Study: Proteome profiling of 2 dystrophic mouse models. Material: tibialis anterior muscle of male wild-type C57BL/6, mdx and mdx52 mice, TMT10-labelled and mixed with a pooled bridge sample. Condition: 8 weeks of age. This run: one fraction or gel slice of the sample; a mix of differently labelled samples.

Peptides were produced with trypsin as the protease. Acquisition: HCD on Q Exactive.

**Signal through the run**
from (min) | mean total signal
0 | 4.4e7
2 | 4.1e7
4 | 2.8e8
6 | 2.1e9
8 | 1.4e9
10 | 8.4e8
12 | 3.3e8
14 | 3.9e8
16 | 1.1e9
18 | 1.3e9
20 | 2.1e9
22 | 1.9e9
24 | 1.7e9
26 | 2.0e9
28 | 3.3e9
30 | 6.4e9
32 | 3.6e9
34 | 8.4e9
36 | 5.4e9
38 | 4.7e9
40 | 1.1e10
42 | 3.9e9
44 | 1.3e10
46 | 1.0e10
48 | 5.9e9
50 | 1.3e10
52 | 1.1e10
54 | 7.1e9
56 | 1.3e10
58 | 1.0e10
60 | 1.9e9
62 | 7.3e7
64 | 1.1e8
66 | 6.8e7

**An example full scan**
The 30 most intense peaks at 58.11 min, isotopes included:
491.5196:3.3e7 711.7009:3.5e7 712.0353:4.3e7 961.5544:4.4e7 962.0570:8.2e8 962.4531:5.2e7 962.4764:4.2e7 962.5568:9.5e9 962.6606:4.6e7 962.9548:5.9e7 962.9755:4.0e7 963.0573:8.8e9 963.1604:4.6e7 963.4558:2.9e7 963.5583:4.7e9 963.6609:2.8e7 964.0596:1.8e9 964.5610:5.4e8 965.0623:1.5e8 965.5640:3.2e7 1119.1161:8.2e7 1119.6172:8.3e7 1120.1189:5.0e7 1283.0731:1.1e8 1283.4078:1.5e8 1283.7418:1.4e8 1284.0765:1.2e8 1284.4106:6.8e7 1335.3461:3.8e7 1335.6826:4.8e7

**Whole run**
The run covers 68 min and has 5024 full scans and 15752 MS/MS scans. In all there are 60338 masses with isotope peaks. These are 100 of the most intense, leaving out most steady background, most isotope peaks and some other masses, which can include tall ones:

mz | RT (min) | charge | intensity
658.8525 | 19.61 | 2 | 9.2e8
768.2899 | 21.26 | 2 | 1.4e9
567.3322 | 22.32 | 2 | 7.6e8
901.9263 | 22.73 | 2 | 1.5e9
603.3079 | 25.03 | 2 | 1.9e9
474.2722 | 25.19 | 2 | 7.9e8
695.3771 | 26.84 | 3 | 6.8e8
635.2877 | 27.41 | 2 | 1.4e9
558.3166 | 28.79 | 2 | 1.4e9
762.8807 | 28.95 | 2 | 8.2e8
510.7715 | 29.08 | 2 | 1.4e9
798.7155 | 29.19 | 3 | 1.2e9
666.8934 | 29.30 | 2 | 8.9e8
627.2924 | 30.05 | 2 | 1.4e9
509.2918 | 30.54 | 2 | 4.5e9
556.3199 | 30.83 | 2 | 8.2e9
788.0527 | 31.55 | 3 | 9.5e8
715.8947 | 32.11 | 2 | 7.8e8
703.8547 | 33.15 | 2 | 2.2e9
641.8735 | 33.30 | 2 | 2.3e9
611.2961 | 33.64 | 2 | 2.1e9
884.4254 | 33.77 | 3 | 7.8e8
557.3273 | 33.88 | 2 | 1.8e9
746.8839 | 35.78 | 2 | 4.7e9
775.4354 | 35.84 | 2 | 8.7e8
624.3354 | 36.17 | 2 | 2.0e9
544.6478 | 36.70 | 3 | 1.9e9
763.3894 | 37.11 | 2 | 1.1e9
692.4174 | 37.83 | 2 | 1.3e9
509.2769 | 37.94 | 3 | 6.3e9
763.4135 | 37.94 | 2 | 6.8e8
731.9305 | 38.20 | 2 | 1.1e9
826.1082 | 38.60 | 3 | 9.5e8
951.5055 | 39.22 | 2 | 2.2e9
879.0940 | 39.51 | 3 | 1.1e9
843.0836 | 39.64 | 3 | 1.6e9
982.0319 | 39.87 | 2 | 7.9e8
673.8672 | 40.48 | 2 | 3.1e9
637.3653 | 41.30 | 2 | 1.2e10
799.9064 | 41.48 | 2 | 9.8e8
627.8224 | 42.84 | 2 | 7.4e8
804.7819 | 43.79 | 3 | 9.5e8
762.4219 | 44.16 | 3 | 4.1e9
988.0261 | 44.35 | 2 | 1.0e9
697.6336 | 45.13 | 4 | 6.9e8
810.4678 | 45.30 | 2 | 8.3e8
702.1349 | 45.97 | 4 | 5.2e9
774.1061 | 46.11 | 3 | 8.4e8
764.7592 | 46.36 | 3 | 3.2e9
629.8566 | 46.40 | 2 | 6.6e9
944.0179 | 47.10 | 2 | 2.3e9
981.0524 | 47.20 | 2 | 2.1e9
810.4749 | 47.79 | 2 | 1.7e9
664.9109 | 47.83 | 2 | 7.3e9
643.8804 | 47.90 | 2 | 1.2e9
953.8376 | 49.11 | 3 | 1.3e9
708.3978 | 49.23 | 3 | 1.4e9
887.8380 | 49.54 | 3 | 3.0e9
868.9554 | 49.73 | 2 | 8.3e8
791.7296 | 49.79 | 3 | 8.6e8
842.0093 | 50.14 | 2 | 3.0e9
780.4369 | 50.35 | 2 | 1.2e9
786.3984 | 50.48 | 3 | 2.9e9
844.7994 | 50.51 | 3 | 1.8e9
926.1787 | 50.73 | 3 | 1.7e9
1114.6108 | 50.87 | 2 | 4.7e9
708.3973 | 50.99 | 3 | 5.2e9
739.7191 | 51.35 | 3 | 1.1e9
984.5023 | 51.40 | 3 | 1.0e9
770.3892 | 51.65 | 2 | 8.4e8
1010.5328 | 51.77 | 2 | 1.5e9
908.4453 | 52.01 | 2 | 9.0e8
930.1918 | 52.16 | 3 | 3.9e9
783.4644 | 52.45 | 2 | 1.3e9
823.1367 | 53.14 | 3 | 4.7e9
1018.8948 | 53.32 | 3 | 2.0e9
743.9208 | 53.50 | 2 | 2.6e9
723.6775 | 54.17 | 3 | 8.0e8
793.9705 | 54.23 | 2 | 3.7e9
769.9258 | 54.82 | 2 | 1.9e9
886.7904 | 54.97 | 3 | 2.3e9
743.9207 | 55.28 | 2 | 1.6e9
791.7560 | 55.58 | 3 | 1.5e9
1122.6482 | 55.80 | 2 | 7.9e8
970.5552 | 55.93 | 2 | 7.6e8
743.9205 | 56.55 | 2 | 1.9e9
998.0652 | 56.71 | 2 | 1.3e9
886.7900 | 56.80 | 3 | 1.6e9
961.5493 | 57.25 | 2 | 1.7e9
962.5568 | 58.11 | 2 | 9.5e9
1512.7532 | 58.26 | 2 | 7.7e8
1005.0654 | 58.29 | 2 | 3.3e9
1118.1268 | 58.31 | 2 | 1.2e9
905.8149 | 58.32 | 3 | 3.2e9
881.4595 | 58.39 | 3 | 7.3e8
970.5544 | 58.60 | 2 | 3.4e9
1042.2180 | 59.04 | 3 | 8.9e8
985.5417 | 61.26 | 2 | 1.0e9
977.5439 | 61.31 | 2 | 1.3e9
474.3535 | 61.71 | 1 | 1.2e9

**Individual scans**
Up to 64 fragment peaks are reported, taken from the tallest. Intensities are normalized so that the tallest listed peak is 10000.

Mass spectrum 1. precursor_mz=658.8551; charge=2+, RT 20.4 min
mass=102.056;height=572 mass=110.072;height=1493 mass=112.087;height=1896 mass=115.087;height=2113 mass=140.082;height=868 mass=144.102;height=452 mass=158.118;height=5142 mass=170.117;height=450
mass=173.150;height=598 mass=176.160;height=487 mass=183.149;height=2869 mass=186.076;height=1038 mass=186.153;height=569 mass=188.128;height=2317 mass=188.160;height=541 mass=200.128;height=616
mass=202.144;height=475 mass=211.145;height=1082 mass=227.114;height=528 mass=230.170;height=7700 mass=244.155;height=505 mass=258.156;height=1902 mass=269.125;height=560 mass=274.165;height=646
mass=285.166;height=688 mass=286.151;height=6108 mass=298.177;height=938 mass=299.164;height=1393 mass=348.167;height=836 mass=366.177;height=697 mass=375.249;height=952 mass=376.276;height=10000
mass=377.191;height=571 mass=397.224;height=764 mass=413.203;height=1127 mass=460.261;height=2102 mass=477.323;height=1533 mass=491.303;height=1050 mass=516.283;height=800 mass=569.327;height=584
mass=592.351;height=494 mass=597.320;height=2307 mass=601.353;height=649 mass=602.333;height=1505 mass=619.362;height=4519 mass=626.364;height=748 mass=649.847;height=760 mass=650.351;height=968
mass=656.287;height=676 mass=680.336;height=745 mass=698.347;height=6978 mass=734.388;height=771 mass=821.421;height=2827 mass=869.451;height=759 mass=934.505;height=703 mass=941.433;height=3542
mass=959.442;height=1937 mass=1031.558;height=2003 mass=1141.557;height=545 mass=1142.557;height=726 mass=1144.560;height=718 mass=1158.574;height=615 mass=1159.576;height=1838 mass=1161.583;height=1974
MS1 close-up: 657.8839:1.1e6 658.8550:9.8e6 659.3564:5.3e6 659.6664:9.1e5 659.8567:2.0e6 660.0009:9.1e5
Assigned peaks:
376.276  y1 +K[+229.1629]
491.303  y2 +D
619.362  y3 +Q
734.388  y4 +D
821.421  y5 +S
934.505  y6 +L
1031.558  y7 +P
516.283  y7(2+)
286.151  b2 +[+42.0106]-SR
698.347  b6
941.433  b8 +QD
601.353  y3-18
602.333  y3-17
269.125  b2-17
366.177  b3-17
680.336  b6-18
102.056  a1
258.156  a2
649.847  p-18(2+)
183.149  int. PL-28
211.145  int. PL
298.177  int. PLS
413.203  int. PLSD
656.287  int. PLSDQD
112.087  immonium R-17
230.170  whole tag
650.351  p-18(2+) M+1
Ranking:
- [+42.0106]-SRPLSDQDK[+229.1629] 99%

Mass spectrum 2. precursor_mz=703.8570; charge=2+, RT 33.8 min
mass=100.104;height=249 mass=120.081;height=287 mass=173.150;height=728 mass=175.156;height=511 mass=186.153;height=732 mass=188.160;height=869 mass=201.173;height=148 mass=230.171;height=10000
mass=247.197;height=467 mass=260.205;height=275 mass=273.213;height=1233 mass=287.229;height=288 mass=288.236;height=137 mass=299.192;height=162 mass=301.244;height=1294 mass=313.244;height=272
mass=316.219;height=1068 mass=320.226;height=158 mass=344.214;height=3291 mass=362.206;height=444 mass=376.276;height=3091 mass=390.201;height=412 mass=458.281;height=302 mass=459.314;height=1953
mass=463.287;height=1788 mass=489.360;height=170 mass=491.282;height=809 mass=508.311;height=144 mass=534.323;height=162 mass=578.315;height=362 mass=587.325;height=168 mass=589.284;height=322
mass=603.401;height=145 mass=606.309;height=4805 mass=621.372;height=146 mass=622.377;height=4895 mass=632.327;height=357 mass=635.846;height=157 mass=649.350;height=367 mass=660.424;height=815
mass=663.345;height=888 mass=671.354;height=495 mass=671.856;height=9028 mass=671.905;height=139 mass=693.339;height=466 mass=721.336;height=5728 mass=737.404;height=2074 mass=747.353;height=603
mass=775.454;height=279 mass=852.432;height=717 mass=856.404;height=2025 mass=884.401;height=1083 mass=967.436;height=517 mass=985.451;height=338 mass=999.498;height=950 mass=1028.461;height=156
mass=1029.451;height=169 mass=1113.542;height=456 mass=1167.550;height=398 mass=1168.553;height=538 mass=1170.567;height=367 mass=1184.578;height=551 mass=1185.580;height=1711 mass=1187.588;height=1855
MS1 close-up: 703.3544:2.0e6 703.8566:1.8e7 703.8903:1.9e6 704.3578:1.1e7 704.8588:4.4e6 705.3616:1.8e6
Assigned peaks:
376.276  y1 +K[+229.1629]
344.214  b1 +[+229.1629]-N
491.282  b2 +F
606.309  b3 +D
721.336  b4 +D
884.401  b5 +Y
459.314  y2-64
622.377  y3-64
737.404  y4-64
852.432  y5-64
999.498  y6-64
589.284  b3-17
967.436  b6-64
316.219  a1
463.287  a2
578.315  a3
693.339  a4
856.404  a5
671.856  p-64(2+)
120.081  immonium F
230.171  whole tag
Ranking:
- [+229.1629]-NFDDYM[+15.9949]K[+229.1629] 99%

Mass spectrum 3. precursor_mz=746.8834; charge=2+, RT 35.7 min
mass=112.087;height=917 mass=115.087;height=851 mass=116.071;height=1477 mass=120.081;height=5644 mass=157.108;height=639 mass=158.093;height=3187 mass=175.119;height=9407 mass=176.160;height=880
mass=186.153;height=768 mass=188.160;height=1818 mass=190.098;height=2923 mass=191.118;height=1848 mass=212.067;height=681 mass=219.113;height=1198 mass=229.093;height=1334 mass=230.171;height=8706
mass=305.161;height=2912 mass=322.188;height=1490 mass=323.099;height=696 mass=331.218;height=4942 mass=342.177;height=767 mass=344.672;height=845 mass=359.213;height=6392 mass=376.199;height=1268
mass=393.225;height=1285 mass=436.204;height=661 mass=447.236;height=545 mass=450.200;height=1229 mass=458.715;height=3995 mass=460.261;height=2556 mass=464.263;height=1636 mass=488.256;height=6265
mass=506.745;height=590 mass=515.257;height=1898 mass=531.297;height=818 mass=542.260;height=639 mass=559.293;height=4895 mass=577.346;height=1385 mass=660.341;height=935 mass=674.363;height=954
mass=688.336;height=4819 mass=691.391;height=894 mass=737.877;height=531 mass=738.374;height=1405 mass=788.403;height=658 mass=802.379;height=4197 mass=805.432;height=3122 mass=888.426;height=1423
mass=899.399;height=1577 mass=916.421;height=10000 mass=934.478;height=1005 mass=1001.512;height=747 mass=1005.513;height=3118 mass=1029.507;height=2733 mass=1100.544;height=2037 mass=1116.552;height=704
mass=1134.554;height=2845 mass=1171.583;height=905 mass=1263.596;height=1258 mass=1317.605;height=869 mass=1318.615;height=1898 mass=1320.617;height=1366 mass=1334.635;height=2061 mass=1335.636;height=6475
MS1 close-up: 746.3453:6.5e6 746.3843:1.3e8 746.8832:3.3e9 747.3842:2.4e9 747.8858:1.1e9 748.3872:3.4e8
Assigned peaks:
175.119  y1 +R
322.188  y2 +F
393.225  y3 +A
464.263  y4 +A
577.346  y5 +L
691.391  y6 +N
805.432  y7 +N
934.478  y8 +E
1005.513  y9 +A
1134.554  y10 +E
359.213  b1 +[+229.1629]-E
488.256  b2 +E
559.293  b3 +A
688.336  b4 +E
802.379  b5 +N
916.421  b6 +N
1029.507  b7 +L
1100.544  b8 +A
1171.583  b9 +A
157.108  y1-18
158.093  y1-17
305.161  y2-17
376.199  y3-17
447.236  y4-17
674.363  y6-17
788.403  y7-17
1116.552  y10-18
899.399  b6-17
331.218  a1
460.261  a2
531.297  a3
660.341  a4
888.426  a6
1001.512  a7
737.877  p-18(2+)
738.374  p-17(2+)
191.118  int. AF-28
219.113  int. AF
229.093  int. NN
342.177  int. NNL
112.087  immonium R-17
120.081  immonium F
230.171  whole tag
Ranking:
- [+229.1629]-EEAENNLAAFR 99%

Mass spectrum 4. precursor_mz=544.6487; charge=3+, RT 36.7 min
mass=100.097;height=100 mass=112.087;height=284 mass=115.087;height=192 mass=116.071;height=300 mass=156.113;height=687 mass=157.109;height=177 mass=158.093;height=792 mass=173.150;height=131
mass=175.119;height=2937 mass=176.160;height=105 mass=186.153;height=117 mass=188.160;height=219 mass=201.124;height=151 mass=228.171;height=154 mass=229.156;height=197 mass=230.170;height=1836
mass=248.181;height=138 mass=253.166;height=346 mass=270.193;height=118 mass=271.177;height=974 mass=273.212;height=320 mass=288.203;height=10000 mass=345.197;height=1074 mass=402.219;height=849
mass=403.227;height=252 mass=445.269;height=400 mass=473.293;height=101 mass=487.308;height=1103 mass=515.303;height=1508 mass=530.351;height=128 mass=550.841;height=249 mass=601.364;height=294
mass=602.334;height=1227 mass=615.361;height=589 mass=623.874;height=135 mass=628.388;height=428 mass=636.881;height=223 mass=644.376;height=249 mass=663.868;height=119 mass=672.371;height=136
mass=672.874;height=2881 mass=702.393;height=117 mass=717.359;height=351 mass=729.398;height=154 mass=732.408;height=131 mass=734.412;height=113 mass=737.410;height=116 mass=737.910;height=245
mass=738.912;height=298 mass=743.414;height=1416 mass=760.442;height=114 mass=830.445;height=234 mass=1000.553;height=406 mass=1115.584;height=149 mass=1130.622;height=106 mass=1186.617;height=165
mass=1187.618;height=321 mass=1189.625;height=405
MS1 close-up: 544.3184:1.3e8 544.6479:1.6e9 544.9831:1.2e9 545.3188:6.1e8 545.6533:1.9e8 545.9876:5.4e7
Assigned peaks:
175.119  y1 +R
288.203  y2 +L
403.227  y3 +D
445.269  y5(2+) +K[+229.1629]E
644.376  y9(2+)
345.197  b1 +[+229.1629]-D
402.219  b2 +G
515.303  b3 +I
628.388  b4 +I
743.414  b5 +D
550.841  b6(2+) +K[+229.1629]
615.361  b7(2+) +E
672.874  b8(2+) +D
157.109  y1-18
158.093  y1-17
270.193  y2-18
271.177  y2-17
663.868  b8-18(2+)
487.308  a3
473.293  int. DK[+229.1629]
602.334  int. DK[+229.1629]E
717.359  int. DK[+229.1629]ED
112.087  immonium R-17
230.170  whole tag
Ranking:
- [+229.1629]-DGIIDK[+229.1629]EDLR 90%

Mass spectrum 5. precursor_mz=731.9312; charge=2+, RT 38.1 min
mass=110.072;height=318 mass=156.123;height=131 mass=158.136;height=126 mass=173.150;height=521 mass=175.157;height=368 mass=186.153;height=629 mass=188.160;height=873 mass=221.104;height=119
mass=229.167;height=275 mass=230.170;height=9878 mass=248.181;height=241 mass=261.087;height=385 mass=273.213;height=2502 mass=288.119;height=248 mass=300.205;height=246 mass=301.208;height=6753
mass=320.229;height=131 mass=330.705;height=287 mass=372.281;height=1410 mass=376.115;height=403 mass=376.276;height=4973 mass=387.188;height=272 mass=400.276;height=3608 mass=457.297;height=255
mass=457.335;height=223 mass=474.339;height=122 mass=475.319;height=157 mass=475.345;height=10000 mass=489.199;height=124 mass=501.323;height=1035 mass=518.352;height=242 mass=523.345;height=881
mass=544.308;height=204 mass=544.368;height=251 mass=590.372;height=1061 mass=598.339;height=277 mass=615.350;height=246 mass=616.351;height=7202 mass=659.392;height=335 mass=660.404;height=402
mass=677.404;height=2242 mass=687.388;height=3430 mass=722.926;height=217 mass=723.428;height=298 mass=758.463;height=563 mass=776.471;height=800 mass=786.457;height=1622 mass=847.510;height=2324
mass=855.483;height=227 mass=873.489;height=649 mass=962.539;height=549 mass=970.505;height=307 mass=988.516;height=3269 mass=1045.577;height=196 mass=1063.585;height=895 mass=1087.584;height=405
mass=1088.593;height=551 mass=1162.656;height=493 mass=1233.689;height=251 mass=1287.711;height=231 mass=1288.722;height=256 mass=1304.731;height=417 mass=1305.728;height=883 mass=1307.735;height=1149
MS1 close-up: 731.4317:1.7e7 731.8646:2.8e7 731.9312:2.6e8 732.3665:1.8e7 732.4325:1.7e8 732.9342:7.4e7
Assigned peaks:
376.276  y1 +K[+229.1629]
475.345  y2 +V
590.372  y3 +D
677.404  y4 +S
776.471  y5 +V
847.510  y6 +A
962.539  y7 +D
1063.585  y8 +T
1162.656  y9 +V
301.208  b1 +[+229.1629]-A
400.276  b2 +V
501.323  b3 +T
616.351  b4 +D
687.388  b5 +A
786.457  b6 +V
873.489  b7 +S
988.516  b8 +D
1087.584  b9 +V
457.335  y2-18
659.392  y4-18
758.463  y5-18
1045.577  y8-18
598.339  b4-18
855.483  b7-18
970.505  b8-18
273.213  a1
372.281  a2
722.926  p-18(2+)
288.119  int. TDA
387.188  int. VTDA
230.170  whole tag
723.428  p-18(2+) M+1
Ranking:
- [+229.1629]-AVTDAVSDVK[+229.1629] 99%

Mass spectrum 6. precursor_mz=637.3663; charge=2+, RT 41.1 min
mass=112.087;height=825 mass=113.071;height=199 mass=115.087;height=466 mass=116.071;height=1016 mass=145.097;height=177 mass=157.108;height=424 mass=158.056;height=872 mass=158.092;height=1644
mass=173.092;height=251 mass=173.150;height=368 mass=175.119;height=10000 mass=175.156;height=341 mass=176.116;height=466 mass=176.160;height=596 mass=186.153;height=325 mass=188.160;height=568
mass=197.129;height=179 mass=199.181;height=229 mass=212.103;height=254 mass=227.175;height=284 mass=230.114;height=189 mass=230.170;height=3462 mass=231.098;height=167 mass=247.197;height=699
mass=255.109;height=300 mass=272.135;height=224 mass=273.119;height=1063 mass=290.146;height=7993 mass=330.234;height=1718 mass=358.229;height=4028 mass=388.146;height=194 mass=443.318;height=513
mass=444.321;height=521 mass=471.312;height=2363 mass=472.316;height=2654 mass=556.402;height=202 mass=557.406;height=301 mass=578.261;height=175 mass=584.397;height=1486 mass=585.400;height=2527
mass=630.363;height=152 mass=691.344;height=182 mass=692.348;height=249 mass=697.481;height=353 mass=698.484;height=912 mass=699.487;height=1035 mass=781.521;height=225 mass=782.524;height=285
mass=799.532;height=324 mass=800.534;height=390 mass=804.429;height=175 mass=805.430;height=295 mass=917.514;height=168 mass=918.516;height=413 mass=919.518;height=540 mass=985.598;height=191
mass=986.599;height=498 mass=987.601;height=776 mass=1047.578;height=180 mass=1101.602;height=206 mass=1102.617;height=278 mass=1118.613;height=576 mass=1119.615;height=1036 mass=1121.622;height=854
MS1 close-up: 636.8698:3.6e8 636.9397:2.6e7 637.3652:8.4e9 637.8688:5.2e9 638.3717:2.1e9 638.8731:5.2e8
Assigned peaks:
175.119  y1 +R
290.146  y2 +D
358.229  b1 +[+229.1629]-Q
471.312  b2 +L
584.397  b3 +L
697.481  b4 +L
157.108  y1-18
158.092  y1-17
272.135  y2-18
273.119  y2-17
388.146  y3-17
330.234  a1
443.318  a2
556.402  a3
145.097  int. TA-28
173.092  int. TA
199.181  int. LL-28
227.175  int. LL
112.087  immonium R-17
230.170  whole tag
Ranking:
- [+229.1629]-QLLLTADDR 90%

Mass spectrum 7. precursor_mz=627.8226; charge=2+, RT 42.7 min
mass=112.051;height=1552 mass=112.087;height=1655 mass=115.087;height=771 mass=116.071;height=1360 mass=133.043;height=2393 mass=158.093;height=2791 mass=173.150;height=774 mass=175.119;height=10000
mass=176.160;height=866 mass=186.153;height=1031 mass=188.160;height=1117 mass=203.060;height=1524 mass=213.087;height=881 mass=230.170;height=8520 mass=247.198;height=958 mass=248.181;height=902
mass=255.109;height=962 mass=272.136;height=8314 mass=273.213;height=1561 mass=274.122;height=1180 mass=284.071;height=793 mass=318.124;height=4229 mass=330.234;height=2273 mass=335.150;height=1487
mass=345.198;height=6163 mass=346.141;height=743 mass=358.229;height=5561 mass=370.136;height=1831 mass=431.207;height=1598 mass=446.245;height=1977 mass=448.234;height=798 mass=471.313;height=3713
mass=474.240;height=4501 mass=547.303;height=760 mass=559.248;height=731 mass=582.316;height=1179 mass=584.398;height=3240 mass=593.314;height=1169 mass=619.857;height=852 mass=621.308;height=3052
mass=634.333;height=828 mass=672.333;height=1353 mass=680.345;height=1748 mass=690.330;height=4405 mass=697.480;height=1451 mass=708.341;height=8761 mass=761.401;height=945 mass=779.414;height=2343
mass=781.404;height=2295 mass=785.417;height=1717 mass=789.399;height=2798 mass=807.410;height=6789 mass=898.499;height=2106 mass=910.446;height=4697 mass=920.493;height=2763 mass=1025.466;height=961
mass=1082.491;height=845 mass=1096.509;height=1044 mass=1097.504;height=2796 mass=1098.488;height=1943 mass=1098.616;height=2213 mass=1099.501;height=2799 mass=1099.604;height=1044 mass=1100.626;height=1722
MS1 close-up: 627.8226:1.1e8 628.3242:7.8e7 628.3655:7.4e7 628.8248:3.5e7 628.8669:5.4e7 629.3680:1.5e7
Assigned peaks:
175.119  y1 +R
335.150  y2 +C[+57.0215]
448.234  y3 +L
547.303  y4 +V
634.333  y5 +S
781.404  y6 +F
910.446  y7 +E
345.198  b1 +[+229.1629]-D
474.240  b2 +E
621.308  b3 +F
708.341  b4 +S
807.410  b5 +V
920.493  b6 +L
158.093  y1-17
318.124  y2-17
431.207  y3-17
690.330  b4-18
789.399  b5-18
446.245  a2
593.314  a3
680.345  a4
779.414  a5
274.122  int. LC[+57.0215]
112.087  immonium R-17
133.043  immonium C(cam)
230.170  whole tag
Ranking:
- [+229.1629]-DEFSVLC[+57.0215]R 99%

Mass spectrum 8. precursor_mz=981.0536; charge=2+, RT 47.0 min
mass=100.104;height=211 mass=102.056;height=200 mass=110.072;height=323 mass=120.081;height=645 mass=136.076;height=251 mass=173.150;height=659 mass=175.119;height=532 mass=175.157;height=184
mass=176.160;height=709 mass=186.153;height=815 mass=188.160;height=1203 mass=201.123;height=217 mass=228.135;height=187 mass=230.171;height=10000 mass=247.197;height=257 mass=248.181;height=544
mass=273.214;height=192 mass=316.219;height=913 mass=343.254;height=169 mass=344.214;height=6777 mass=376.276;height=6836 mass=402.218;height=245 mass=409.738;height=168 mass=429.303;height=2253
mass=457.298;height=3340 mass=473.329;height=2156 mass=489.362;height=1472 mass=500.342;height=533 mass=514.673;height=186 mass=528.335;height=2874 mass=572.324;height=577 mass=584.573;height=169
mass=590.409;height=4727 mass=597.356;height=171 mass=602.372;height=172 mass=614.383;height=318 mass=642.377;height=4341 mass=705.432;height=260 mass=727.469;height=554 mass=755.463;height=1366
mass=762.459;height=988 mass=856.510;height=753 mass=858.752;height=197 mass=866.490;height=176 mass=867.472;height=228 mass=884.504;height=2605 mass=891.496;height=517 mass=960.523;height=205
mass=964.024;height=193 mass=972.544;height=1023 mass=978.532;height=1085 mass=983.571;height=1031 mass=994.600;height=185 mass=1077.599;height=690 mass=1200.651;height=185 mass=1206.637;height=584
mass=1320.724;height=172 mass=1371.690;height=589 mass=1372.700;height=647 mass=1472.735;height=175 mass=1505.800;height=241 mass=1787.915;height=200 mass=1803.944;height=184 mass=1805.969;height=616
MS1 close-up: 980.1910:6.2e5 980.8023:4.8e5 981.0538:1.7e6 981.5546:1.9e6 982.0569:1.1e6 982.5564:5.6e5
Assigned peaks:
376.276  y1 +K[+229.1629]
489.362  y2 +I
590.409  y3 +T
705.432  y4 +D
762.459  y5 +G
891.496  y6 +E
978.532  y7 +S
1077.599  y8 +V
1206.637  y9 +E
344.214  b1 +[+229.1629]-N
457.298  b2 +L
528.335  b3 +A
642.377  b4 +N
755.463  b5 +L
884.504  b6 +E
983.571  b7 +V
1371.690  b11
1472.735  b12 +T
960.523  y7-18
866.490  b6-18
867.472  b6-17
316.219  a1
429.303  a2
500.342  a3
614.383  a4
727.469  a5
856.510  a6
972.544  p-17(2+)
228.135  int. NL
102.056  immonium E
230.171  whole tag
1372.700  b11 M+1
Ranking:
- [+229.1629]-NLANLEVSEGDTIK[+229.1629] 99%

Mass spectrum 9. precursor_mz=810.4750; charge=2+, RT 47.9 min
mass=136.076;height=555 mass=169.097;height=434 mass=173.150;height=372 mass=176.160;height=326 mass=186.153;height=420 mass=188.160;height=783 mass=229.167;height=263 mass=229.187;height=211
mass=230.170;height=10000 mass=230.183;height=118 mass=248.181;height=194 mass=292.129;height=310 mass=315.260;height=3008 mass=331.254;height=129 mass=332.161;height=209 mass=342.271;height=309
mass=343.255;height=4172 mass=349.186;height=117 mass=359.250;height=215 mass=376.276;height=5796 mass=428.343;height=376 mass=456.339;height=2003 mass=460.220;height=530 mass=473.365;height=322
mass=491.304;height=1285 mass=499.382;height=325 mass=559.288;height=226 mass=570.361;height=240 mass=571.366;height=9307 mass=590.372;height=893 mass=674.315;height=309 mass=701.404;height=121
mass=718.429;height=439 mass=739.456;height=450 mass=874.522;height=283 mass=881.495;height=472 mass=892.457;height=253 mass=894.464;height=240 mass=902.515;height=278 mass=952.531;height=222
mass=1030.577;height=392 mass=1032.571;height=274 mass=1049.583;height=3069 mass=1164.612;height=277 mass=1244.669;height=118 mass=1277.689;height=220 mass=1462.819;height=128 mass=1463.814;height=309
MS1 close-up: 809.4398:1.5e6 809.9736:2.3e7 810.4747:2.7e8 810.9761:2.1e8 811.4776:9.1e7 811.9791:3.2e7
Assigned peaks:
376.276  y1 +K[+229.1629]
491.304  y2 +D
590.372  y3 +V
718.429  y4 +Q
881.495  y5 +Y
952.531  y6 +A
1049.583  y7 +P
1164.612  y8 +D
1277.689  y9 +L
343.255  b1 +[+229.1629]-I
456.339  b2 +L
571.366  b3 +D
739.456  b5 +PA
902.515  b6 +Y
1030.577  b7 +Q
1244.669  b9 +VD
359.250  y1-17
701.404  y4-17
315.260  a1
428.343  a2
874.522  a6
169.097  int. PA
292.129  int. YQ
332.161  int. PAY
460.220  int. PAYQ
559.288  int. PAYQV
674.315  int. PAYQVD
136.076  immonium Y
230.170  whole tag
Ranking:
- [+229.1629]-ILDPAYQVDK[+229.1629] 99%

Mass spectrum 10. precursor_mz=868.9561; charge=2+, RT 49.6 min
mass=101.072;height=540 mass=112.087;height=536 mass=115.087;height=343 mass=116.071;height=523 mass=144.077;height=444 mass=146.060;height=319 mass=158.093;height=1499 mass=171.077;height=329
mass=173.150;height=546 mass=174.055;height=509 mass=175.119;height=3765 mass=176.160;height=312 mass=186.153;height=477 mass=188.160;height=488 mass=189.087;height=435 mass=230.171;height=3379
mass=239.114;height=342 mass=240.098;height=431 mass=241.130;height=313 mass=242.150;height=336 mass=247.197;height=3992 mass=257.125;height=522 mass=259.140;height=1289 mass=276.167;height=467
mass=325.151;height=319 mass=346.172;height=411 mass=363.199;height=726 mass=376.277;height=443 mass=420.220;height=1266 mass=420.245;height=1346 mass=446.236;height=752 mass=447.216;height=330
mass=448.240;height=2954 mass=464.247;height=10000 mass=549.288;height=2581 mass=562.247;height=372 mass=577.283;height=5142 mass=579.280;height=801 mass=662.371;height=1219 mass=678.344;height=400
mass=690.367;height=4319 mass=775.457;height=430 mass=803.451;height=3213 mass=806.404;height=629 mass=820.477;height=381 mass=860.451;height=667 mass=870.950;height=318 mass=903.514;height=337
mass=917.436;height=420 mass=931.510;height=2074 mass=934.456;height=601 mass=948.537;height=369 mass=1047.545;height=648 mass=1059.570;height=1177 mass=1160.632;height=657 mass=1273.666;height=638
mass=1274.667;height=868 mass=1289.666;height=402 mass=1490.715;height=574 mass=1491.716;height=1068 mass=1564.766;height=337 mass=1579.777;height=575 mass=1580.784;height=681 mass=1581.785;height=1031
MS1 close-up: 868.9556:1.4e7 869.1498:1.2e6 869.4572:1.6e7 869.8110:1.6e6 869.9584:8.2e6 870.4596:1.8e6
Assigned peaks:
175.119  y1 +R
276.167  y2 +T
363.199  y3 +S
464.247  y4 +T
579.280  y5 +D
678.344  y6 +V
806.404  y7 +Q
934.456  y8 +Q
1047.545  y9 +L
1160.632  y10 +L
1289.666  y11 +E
448.240  b1 +[+229.1629]-W[+31.9898]
577.283  b2 +E
690.367  b3 +L
803.451  b4 +L
931.510  b5 +Q
1059.570  b6 +Q
1273.666  b8 +VD
158.093  y1-17
259.140  y2-17
346.172  y3-17
446.236  y4-18
447.216  y4-17
562.247  y5-17
917.436  y8-17
420.245  a1
549.288  a2
662.371  a3
775.457  a4
903.514  a5
860.451  p-17(2+)
171.077  int. TS-18
189.087  int. TS
242.150  int. LQ
257.125  int. QQ
101.072  immonium Q
112.087  immonium R-17
230.171  whole tag
1274.667  b8 M+1
Ranking:
- [+229.1629]-W[+31.9898]ELLQQVDTSTR 90%

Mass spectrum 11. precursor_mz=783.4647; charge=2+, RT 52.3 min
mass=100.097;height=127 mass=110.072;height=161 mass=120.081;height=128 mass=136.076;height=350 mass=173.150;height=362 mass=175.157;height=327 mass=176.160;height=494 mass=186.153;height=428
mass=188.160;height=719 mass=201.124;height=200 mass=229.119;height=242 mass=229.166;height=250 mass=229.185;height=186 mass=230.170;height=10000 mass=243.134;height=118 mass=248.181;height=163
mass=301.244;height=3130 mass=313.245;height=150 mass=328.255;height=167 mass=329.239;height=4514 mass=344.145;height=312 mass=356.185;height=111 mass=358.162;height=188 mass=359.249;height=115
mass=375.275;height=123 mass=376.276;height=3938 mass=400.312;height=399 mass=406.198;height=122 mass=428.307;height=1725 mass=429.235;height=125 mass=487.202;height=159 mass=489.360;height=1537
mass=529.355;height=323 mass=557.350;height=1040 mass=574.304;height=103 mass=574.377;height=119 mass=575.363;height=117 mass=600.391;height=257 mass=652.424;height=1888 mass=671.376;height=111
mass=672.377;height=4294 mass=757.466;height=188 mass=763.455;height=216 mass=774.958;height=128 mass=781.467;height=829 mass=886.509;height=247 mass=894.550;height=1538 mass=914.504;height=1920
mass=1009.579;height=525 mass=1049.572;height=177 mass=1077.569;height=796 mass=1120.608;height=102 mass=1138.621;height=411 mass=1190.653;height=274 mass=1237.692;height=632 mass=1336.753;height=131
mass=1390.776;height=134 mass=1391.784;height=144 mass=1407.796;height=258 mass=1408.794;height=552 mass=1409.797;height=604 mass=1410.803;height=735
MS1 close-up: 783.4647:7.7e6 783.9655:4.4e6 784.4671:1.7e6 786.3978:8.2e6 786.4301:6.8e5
Assigned peaks:
376.276  y1 +K[+229.1629]
489.360  y2 +L
652.424  y3 +Y
781.467  y4 +E
894.550  y5 +I
1009.579  y6 +D
1138.621  y7 +E
1237.692  y8 +V
329.239  b1 +[+229.1629]-V
428.307  b2 +V
557.350  b3 +E
672.377  b4 +D
914.504  b6 +IE
1077.569  b7 +Y
1190.653  b8 +L
359.249  y1-17
763.455  y4-18
1120.608  y7-18
301.244  a1
400.312  a2
529.355  a3
886.509  a6
1049.572  a7
774.958  p-17(2+)
201.124  int. VE-28
229.119  int. VE
243.134  int. IE
344.145  int. VED
358.162  int. EDI
406.198  int. IEY
487.202  int. EDIE
136.076  immonium Y
230.170  whole tag
Ranking:
- [+229.1629]-VVEDIEYLK[+229.1629] 99%

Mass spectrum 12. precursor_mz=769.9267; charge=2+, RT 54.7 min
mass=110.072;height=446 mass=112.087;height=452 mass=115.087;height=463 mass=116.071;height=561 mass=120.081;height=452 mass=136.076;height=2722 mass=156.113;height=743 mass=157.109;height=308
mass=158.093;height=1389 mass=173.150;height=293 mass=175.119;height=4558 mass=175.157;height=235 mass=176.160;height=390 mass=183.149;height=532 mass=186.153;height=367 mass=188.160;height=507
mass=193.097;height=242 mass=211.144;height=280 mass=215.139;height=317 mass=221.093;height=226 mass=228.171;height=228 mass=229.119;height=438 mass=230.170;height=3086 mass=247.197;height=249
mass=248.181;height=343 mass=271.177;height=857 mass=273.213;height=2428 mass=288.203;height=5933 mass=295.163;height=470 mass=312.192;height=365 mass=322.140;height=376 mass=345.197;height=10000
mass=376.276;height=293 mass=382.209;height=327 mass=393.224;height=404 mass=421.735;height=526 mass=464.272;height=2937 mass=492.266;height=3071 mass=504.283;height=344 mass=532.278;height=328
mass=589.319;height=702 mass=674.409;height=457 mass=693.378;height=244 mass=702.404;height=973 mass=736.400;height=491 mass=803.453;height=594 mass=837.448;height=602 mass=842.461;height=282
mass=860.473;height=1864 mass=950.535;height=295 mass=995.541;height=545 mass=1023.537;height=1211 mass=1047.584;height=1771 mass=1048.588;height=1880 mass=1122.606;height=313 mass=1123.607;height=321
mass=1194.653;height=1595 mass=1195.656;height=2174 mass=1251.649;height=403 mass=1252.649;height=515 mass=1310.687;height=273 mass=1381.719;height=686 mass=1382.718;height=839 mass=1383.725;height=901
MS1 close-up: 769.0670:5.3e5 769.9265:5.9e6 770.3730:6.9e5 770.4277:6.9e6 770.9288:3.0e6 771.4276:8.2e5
Assigned peaks:
175.119  y1 +R
288.203  y2 +L
736.400  y6
837.448  y7 +T
950.535  y8 +L
1047.584  y9 +P
1194.653  y10 +F
345.197  b1 +[+229.1629]-D
492.266  b2 +F
589.319  b3 +P
702.404  b4 +L
803.453  b5 +T
860.473  b6 +G
1023.537  b7 +Y
1122.606  b8 +V
1251.649  b9 +E
157.109  y1-18
158.093  y1-17
271.177  y2-17
842.461  b6-18
464.272  a2
674.409  a4
995.541  a7
183.149  int. PL-28
193.097  int. GY-28
211.144  int. PL
215.139  int. LT
221.093  int. GY
229.119  int. VE
312.192  int. PLT
322.140  int. TGY
532.278  int. PLTGY
112.087  immonium R-17
120.081  immonium F
136.076  immonium Y
230.170  whole tag
1048.588  y9 M+1
1123.607  b8 M+1
1195.656  y10 M+1
1252.649  b9 M+1
Ranking:
- [+229.1629]-DFPLTGYVELR 99%

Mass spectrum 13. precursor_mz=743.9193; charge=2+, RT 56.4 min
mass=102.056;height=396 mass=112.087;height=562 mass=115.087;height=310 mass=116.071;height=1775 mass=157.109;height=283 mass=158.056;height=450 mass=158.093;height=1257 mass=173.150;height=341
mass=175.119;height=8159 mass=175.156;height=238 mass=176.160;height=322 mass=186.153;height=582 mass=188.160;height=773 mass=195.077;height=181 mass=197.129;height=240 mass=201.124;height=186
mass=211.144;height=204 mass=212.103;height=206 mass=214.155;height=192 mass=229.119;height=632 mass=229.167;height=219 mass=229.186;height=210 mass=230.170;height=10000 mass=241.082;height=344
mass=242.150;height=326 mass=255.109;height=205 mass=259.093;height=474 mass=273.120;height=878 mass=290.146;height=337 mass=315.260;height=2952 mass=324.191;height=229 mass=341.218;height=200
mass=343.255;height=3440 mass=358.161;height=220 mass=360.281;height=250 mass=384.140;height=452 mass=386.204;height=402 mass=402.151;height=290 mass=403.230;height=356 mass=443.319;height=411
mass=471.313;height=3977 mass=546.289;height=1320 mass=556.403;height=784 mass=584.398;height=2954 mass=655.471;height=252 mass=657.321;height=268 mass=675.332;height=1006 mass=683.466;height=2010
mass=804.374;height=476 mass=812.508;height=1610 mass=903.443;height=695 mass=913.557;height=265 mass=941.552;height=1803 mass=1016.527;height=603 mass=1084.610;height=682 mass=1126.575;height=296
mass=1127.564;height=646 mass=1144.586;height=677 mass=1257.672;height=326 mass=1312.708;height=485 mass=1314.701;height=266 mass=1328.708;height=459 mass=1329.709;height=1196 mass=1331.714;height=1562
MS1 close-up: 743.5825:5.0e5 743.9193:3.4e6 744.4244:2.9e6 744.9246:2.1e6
Assigned peaks:
175.119  y1 +R
290.146  y2 +D
403.230  y3 +L
903.443  y7
1016.527  y8 +L
1144.586  y9 +Q
343.255  b1 +[+229.1629]-I
471.313  b2 +Q
584.398  b3 +L
1084.610  b7
157.109  y1-18
158.093  y1-17
273.120  y2-17
386.204  y3-17
1126.575  y9-18
1127.564  y9-17
315.260  a1
443.319  a2
556.403  a3
201.124  int. LD-28
214.155  int. QL-28
229.119  int. LD
241.082  int. EE-18
242.150  int. QL
259.093  int. EE
358.161  int. ELD
102.056  immonium E
112.087  immonium R-17
230.170  whole tag
Ranking:
- [+229.1629]-IQLLEEELDR 99%

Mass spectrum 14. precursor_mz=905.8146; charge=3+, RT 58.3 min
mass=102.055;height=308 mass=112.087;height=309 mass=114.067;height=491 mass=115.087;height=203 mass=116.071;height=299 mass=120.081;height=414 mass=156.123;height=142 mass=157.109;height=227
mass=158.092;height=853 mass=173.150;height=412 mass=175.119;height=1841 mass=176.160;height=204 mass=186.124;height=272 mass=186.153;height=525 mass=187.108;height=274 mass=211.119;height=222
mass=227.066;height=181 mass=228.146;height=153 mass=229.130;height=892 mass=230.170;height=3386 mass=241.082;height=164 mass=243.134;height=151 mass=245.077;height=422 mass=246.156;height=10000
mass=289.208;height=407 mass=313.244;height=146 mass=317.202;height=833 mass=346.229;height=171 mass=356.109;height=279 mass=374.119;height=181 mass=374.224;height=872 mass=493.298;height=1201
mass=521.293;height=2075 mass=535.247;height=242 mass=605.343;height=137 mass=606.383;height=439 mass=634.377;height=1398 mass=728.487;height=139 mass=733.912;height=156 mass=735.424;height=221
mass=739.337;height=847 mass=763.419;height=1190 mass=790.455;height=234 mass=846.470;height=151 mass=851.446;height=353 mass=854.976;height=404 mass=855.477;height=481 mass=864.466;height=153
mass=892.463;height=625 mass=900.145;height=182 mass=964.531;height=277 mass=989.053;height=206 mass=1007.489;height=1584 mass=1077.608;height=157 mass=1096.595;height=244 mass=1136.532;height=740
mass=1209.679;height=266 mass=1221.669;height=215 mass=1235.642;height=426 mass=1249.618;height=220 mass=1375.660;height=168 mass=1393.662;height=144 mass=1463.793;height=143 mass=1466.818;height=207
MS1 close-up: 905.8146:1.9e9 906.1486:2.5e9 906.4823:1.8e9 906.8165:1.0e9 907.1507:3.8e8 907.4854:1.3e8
Assigned peaks:
175.119  y1 +R
246.156  y2 +A
535.247  y5 +SSD
739.337  y7 +GF
1096.595  y8 +K[+229.1629]
1209.679  y9 +L
605.343  y9(2+)
1466.818  y12 +GSI
733.912  y12(2+)
790.455  y13(2+) +L
854.976  y14(2+) +E
317.202  b1 +[+229.1629]-S
374.224  b2 +G
521.293  b3 +F
634.377  b4 +I
763.419  b5 +E
892.463  b6 +E
1007.489  b7 +D
1136.532  b8 +E
1249.618  b9 +L
1393.662  b11 +GS
989.053  b14(2+) +ILK[+229.1629]
1235.642  b19(2+)
157.109  y1-18
158.092  y1-17
228.146  y2-18
229.130  y2-17
846.470  y14-17(2+)
1375.660  b11-18
289.208  a1
346.229  a2
493.298  a3
606.383  a4
735.424  a5
864.466  a6
900.145  p-17(3+)
227.066  int. ED-18
243.134  int. IE
245.077  int. ED
356.109  int. EED-18
374.119  int. EED
102.055  immonium E
112.087  immonium R-17
120.081  immonium F
230.170  whole tag
855.477  y14(2+) M+1
Ranking:
- [+229.1629]-SGFIEEDELGSILK[+229.1629]GFSSDAR 99%

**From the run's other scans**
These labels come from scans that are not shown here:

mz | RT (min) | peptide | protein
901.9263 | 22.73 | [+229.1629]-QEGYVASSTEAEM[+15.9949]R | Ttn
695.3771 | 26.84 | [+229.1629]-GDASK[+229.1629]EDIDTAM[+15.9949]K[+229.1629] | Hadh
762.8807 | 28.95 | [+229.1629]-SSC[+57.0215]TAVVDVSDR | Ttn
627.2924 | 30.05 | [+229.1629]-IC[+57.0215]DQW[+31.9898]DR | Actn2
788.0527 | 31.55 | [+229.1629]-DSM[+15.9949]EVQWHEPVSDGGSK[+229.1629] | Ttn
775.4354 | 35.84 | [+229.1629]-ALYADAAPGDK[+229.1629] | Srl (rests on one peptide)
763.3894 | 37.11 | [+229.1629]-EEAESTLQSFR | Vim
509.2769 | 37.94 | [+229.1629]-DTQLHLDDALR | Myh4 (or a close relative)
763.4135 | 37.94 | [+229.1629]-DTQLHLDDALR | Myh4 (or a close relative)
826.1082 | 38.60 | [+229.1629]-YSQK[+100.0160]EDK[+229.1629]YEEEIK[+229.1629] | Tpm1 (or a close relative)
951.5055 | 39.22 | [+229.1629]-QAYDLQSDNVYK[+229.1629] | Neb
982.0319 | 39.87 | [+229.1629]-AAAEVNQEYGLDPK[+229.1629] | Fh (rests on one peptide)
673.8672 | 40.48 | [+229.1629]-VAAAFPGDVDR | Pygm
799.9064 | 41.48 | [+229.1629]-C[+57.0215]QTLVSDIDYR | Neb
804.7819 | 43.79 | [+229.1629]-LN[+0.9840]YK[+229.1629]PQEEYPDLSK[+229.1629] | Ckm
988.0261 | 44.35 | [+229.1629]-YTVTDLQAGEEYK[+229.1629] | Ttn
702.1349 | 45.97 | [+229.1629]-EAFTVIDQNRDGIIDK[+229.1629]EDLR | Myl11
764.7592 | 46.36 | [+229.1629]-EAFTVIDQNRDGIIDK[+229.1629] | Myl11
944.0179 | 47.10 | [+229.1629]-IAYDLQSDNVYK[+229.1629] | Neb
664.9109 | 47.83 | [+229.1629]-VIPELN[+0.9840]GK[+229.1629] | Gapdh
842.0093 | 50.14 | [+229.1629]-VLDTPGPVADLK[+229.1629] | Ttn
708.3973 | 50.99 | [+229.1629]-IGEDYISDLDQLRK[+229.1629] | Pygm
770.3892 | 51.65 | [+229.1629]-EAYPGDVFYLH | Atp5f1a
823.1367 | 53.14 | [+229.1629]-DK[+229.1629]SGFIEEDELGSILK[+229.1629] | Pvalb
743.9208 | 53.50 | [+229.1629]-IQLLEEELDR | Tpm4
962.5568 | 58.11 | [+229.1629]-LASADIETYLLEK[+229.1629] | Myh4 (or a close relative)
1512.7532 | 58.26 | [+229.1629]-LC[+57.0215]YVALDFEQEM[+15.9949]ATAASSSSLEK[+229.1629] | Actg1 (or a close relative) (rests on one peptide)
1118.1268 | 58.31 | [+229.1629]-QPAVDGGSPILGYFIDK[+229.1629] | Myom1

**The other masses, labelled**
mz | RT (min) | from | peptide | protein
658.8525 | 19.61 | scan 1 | [+42.0106]-SRPLSDQDK[+229.1629] | Pygm
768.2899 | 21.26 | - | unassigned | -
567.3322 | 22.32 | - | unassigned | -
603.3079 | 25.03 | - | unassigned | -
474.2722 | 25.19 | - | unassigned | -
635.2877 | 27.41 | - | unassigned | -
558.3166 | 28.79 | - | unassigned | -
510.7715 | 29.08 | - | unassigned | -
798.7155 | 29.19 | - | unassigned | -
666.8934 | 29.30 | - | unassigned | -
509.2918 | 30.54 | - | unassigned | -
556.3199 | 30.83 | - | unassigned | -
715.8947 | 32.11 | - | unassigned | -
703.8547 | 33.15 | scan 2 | [+229.1629]-NFDDYM[+15.9949]K[+229.1629] | Fabp4 (or a close relative)
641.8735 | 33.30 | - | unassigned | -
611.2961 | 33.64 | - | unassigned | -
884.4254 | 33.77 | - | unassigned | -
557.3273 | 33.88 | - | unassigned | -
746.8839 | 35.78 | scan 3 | [+229.1629]-EEAENNLAAFR | Des
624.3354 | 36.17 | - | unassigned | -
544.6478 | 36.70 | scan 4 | [+229.1629]-DGIIDK[+229.1629]EDLR | Myl11
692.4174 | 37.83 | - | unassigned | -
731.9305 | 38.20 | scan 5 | [+229.1629]-AVTDAVSDVK[+229.1629] | Neb
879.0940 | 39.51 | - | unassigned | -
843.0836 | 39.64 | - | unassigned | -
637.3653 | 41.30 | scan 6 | [+229.1629]-QLLLTADDR | Aldoa
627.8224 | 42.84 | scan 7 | [+229.1629]-DEFSVLC[+57.0215]R | Ryr1
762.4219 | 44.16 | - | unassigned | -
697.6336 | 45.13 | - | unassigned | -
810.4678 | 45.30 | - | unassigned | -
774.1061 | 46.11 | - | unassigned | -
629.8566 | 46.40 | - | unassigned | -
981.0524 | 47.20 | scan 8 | [+229.1629]-NLANLEVSEGDTIK[+229.1629] | Ttn
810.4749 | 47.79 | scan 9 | [+229.1629]-ILDPAYQVDK[+229.1629] | Mybpc1
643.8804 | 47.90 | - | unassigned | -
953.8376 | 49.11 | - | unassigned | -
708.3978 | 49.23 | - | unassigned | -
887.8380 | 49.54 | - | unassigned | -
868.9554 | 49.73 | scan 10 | [+229.1629]-W[+31.9898]ELLQQVDTSTR | KRT1 of Homo sapiens (or a close relative), a contaminant
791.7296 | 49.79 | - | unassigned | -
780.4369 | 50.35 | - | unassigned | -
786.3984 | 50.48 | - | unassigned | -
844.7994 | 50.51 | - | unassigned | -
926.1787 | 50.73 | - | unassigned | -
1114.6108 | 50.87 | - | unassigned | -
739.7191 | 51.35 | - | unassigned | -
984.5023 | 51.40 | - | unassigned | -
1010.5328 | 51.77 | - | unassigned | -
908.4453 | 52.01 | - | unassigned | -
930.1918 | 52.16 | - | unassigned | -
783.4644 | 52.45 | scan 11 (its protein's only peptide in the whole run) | [+229.1629]-VVEDIEYLK[+229.1629] | Ndufa10 (rests on one peptide)
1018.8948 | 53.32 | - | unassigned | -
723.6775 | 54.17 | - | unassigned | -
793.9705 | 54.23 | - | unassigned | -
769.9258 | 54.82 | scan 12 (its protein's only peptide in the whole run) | [+229.1629]-DFPLTGYVELR | Ndufs3 (rests on one peptide)
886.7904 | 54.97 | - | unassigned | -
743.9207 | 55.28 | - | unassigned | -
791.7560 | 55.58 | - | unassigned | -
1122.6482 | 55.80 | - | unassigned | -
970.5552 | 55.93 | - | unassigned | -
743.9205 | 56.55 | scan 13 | [+229.1629]-IQLLEEELDR | Tpm4
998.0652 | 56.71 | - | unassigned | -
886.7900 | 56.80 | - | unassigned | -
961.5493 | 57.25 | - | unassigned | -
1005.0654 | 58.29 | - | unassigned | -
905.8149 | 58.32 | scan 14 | [+229.1629]-SGFIEEDELGSILK[+229.1629]GFSSDAR | Pvalb
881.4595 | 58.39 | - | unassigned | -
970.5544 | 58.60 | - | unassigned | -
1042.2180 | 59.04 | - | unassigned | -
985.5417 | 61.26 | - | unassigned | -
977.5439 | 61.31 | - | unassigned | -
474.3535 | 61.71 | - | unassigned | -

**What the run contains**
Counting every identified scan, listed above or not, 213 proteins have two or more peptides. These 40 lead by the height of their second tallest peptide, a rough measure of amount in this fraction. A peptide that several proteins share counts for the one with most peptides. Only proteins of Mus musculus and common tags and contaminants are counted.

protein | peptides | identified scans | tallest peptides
Myosin regulatory light chain 11 (Myl11, P97457) | 14 | 46 | 5.2e9 3.2e9 1.9e9
Parvalbumin alpha (Pvalb, P32848) | 6 | 9 | 4.7e9 3.2e9 1.1e8
Glycogen phosphorylase, muscle form (Pygm, Q9WUB3) | 10 | 19 | 5.2e9 3.1e9 9.2e8
Nebulin (Neb, A0A571BF58) | 43 | 53 | 2.3e9 2.2e9 1.9e9
Titin (Ttn, A2ASS6) | 158 | 217 | 3.0e9 2.1e9 1.5e9
Alpha-actinin-2 (Actn2, Q9JI91) | 10 | 24 | 2.6e9 1.4e9 1.2e8
Creatine kinase M-type (Ckm, P07310) | 7 | 22 | 8.0e9 9.5e8 4.1e8
Tropomyosin alpha-1 chain (Tpm1, P58771) | 10 | 16 | 9.3e9 9.5e8 5.7e8
Myosin-4 (Myh4, Q5SX39) | 80 | 151 | 9.5e9 8.3e8 7.9e8
Beta-enolase (Eno3, P21550) | 5 | 7 | 4.1e8 3.9e8 1.8e7
Plectin (Plec, Q9QXS1) | 24 | 31 | 3.6e8 3.2e8 1.8e8
Vimentin (Vim, P20152) | 3 | 4 | 1.1e9 3.0e8 7.5e6
Myomesin 2 (Myom2, Q14BI5) | 11 | 14 | 3.0e8 2.9e8 2.4e7
Tropomyosin beta chain (Tpm2, P58774) | 18 | 24 | 2.1e8 2.0e8 1.4e8
Fructose-bisphosphate aldolase A (Aldoa, P05064) | 5 | 21 | 1.2e10 2.0e8 3.0e7
Calmodulin-1 (Calm1, P0DP26) | 4 | 6 | 5.0e8 1.9e8 4.1e7
Myomesin-1 (Myom1, Q62234) | 12 | 15 | 1.2e9 1.8e8 3.3e7
Myosin-1 (Myh1, Q5SX40) | 14 | 24 | 1.9e8 1.6e8 1.3e8
60 kDa heat shock protein, mitochondrial (Hspd1, P63038) | 3 | 6 | 1.7e8 1.5e8 3.1e6
Sarcalumenin (Srl, Q7TQ48) | 3 | 5 | 3.7e8 1.3e8 3.5e6
Actin, alpha skeletal muscle (Acta1, P68134) | 12 | 23 | 1.1e9 1.2e8 1.2e8
Glyceraldehyde-3-phosphate dehydrogenase (Gapdh, P16858) | 4 | 11 | 7.3e9 1.2e8 1.3e7
Obscurin (Obscn, A2AAJ9) | 10 | 10 | 1.5e8 1.2e8 9.2e7
Troponin C, skeletal muscle (Tnnc2, P20801) | 7 | 9 | 3.7e8 1.2e8 8.0e7
Pyruvate kinase PKM (Pkm, P52480) | 7 | 8 | 2.5e8 1.1e8 5.0e7
Alpha-actinin-3 (Actn3, O88990) | 15 | 20 | 4.5e8 1.0e8 8.3e7
Myosin light chain 1/3, skeletal muscle isoform (Myl1, P05977) | 8 | 13 | 1.1e8 9.9e7 3.9e7
Troponin T, fast skeletal muscle (Tnnt3, Q9QZ47) | 4 | 12 | 5.6e8 9.9e7 2.2e7
Pyruvate dehydrogenase E1 component subunit beta, mitochondrial (Pdhb, Q9D051) | 2 | 2 | 2.2e8 9.9e7
ATP synthase F(1) complex subunit alpha, mitochondrial (Atp5f1a, Q03265) | 7 | 7 | 8.4e8 9.2e7 5.3e7
Annexin A5 (Anxa5, P48036) | 3 | 4 | 4.8e8 9.0e7 2.0e7
Albumin (Alb, P07724) | 12 | 14 | 1.4e8 8.7e7 3.7e7
Malate dehydrogenase, mitochondrial (Mdh2, P08249) | 3 | 3 | 1.1e8 7.6e7 9.2e6
Myosin-binding protein C, fast-type (Mybpc2, Q5XKE0) | 12 | 16 | 9.7e7 7.3e7 5.6e7
Sarcoplasmic/endoplasmic reticulum calcium ATPase 1 (Atp2a1, Q8R429) | 16 | 19 | 1.1e8 6.2e7 3.7e7
Myosin-binding protein C, slow-type (Mybpc1, Q6P6L5) | 10 | 12 | 1.7e9 6.2e7 8.6e6
UDP-glucose:glycoprotein glucosyltransferase 1 (Uggt1, Q6P5E4) | 2 | 3 | 1.1e8 6.2e7
Cardiomyopathy-associated protein 5 (Cmya5, Q70KF4) | 4 | 6 | 9.9e7 6.1e7 5.3e6
NADH dehydrogenase [ubiquinone] 1 beta subcomplex subunit 10 (Ndufb10, Q9DCS9) | 3 | 6 | 8.9e7 6.1e7 7.6e6
Protein phosphatase 1 regulatory subunit 12B (Ppp1r12b, Q8BG95) | 2 | 3 | 8.7e7 5.9e7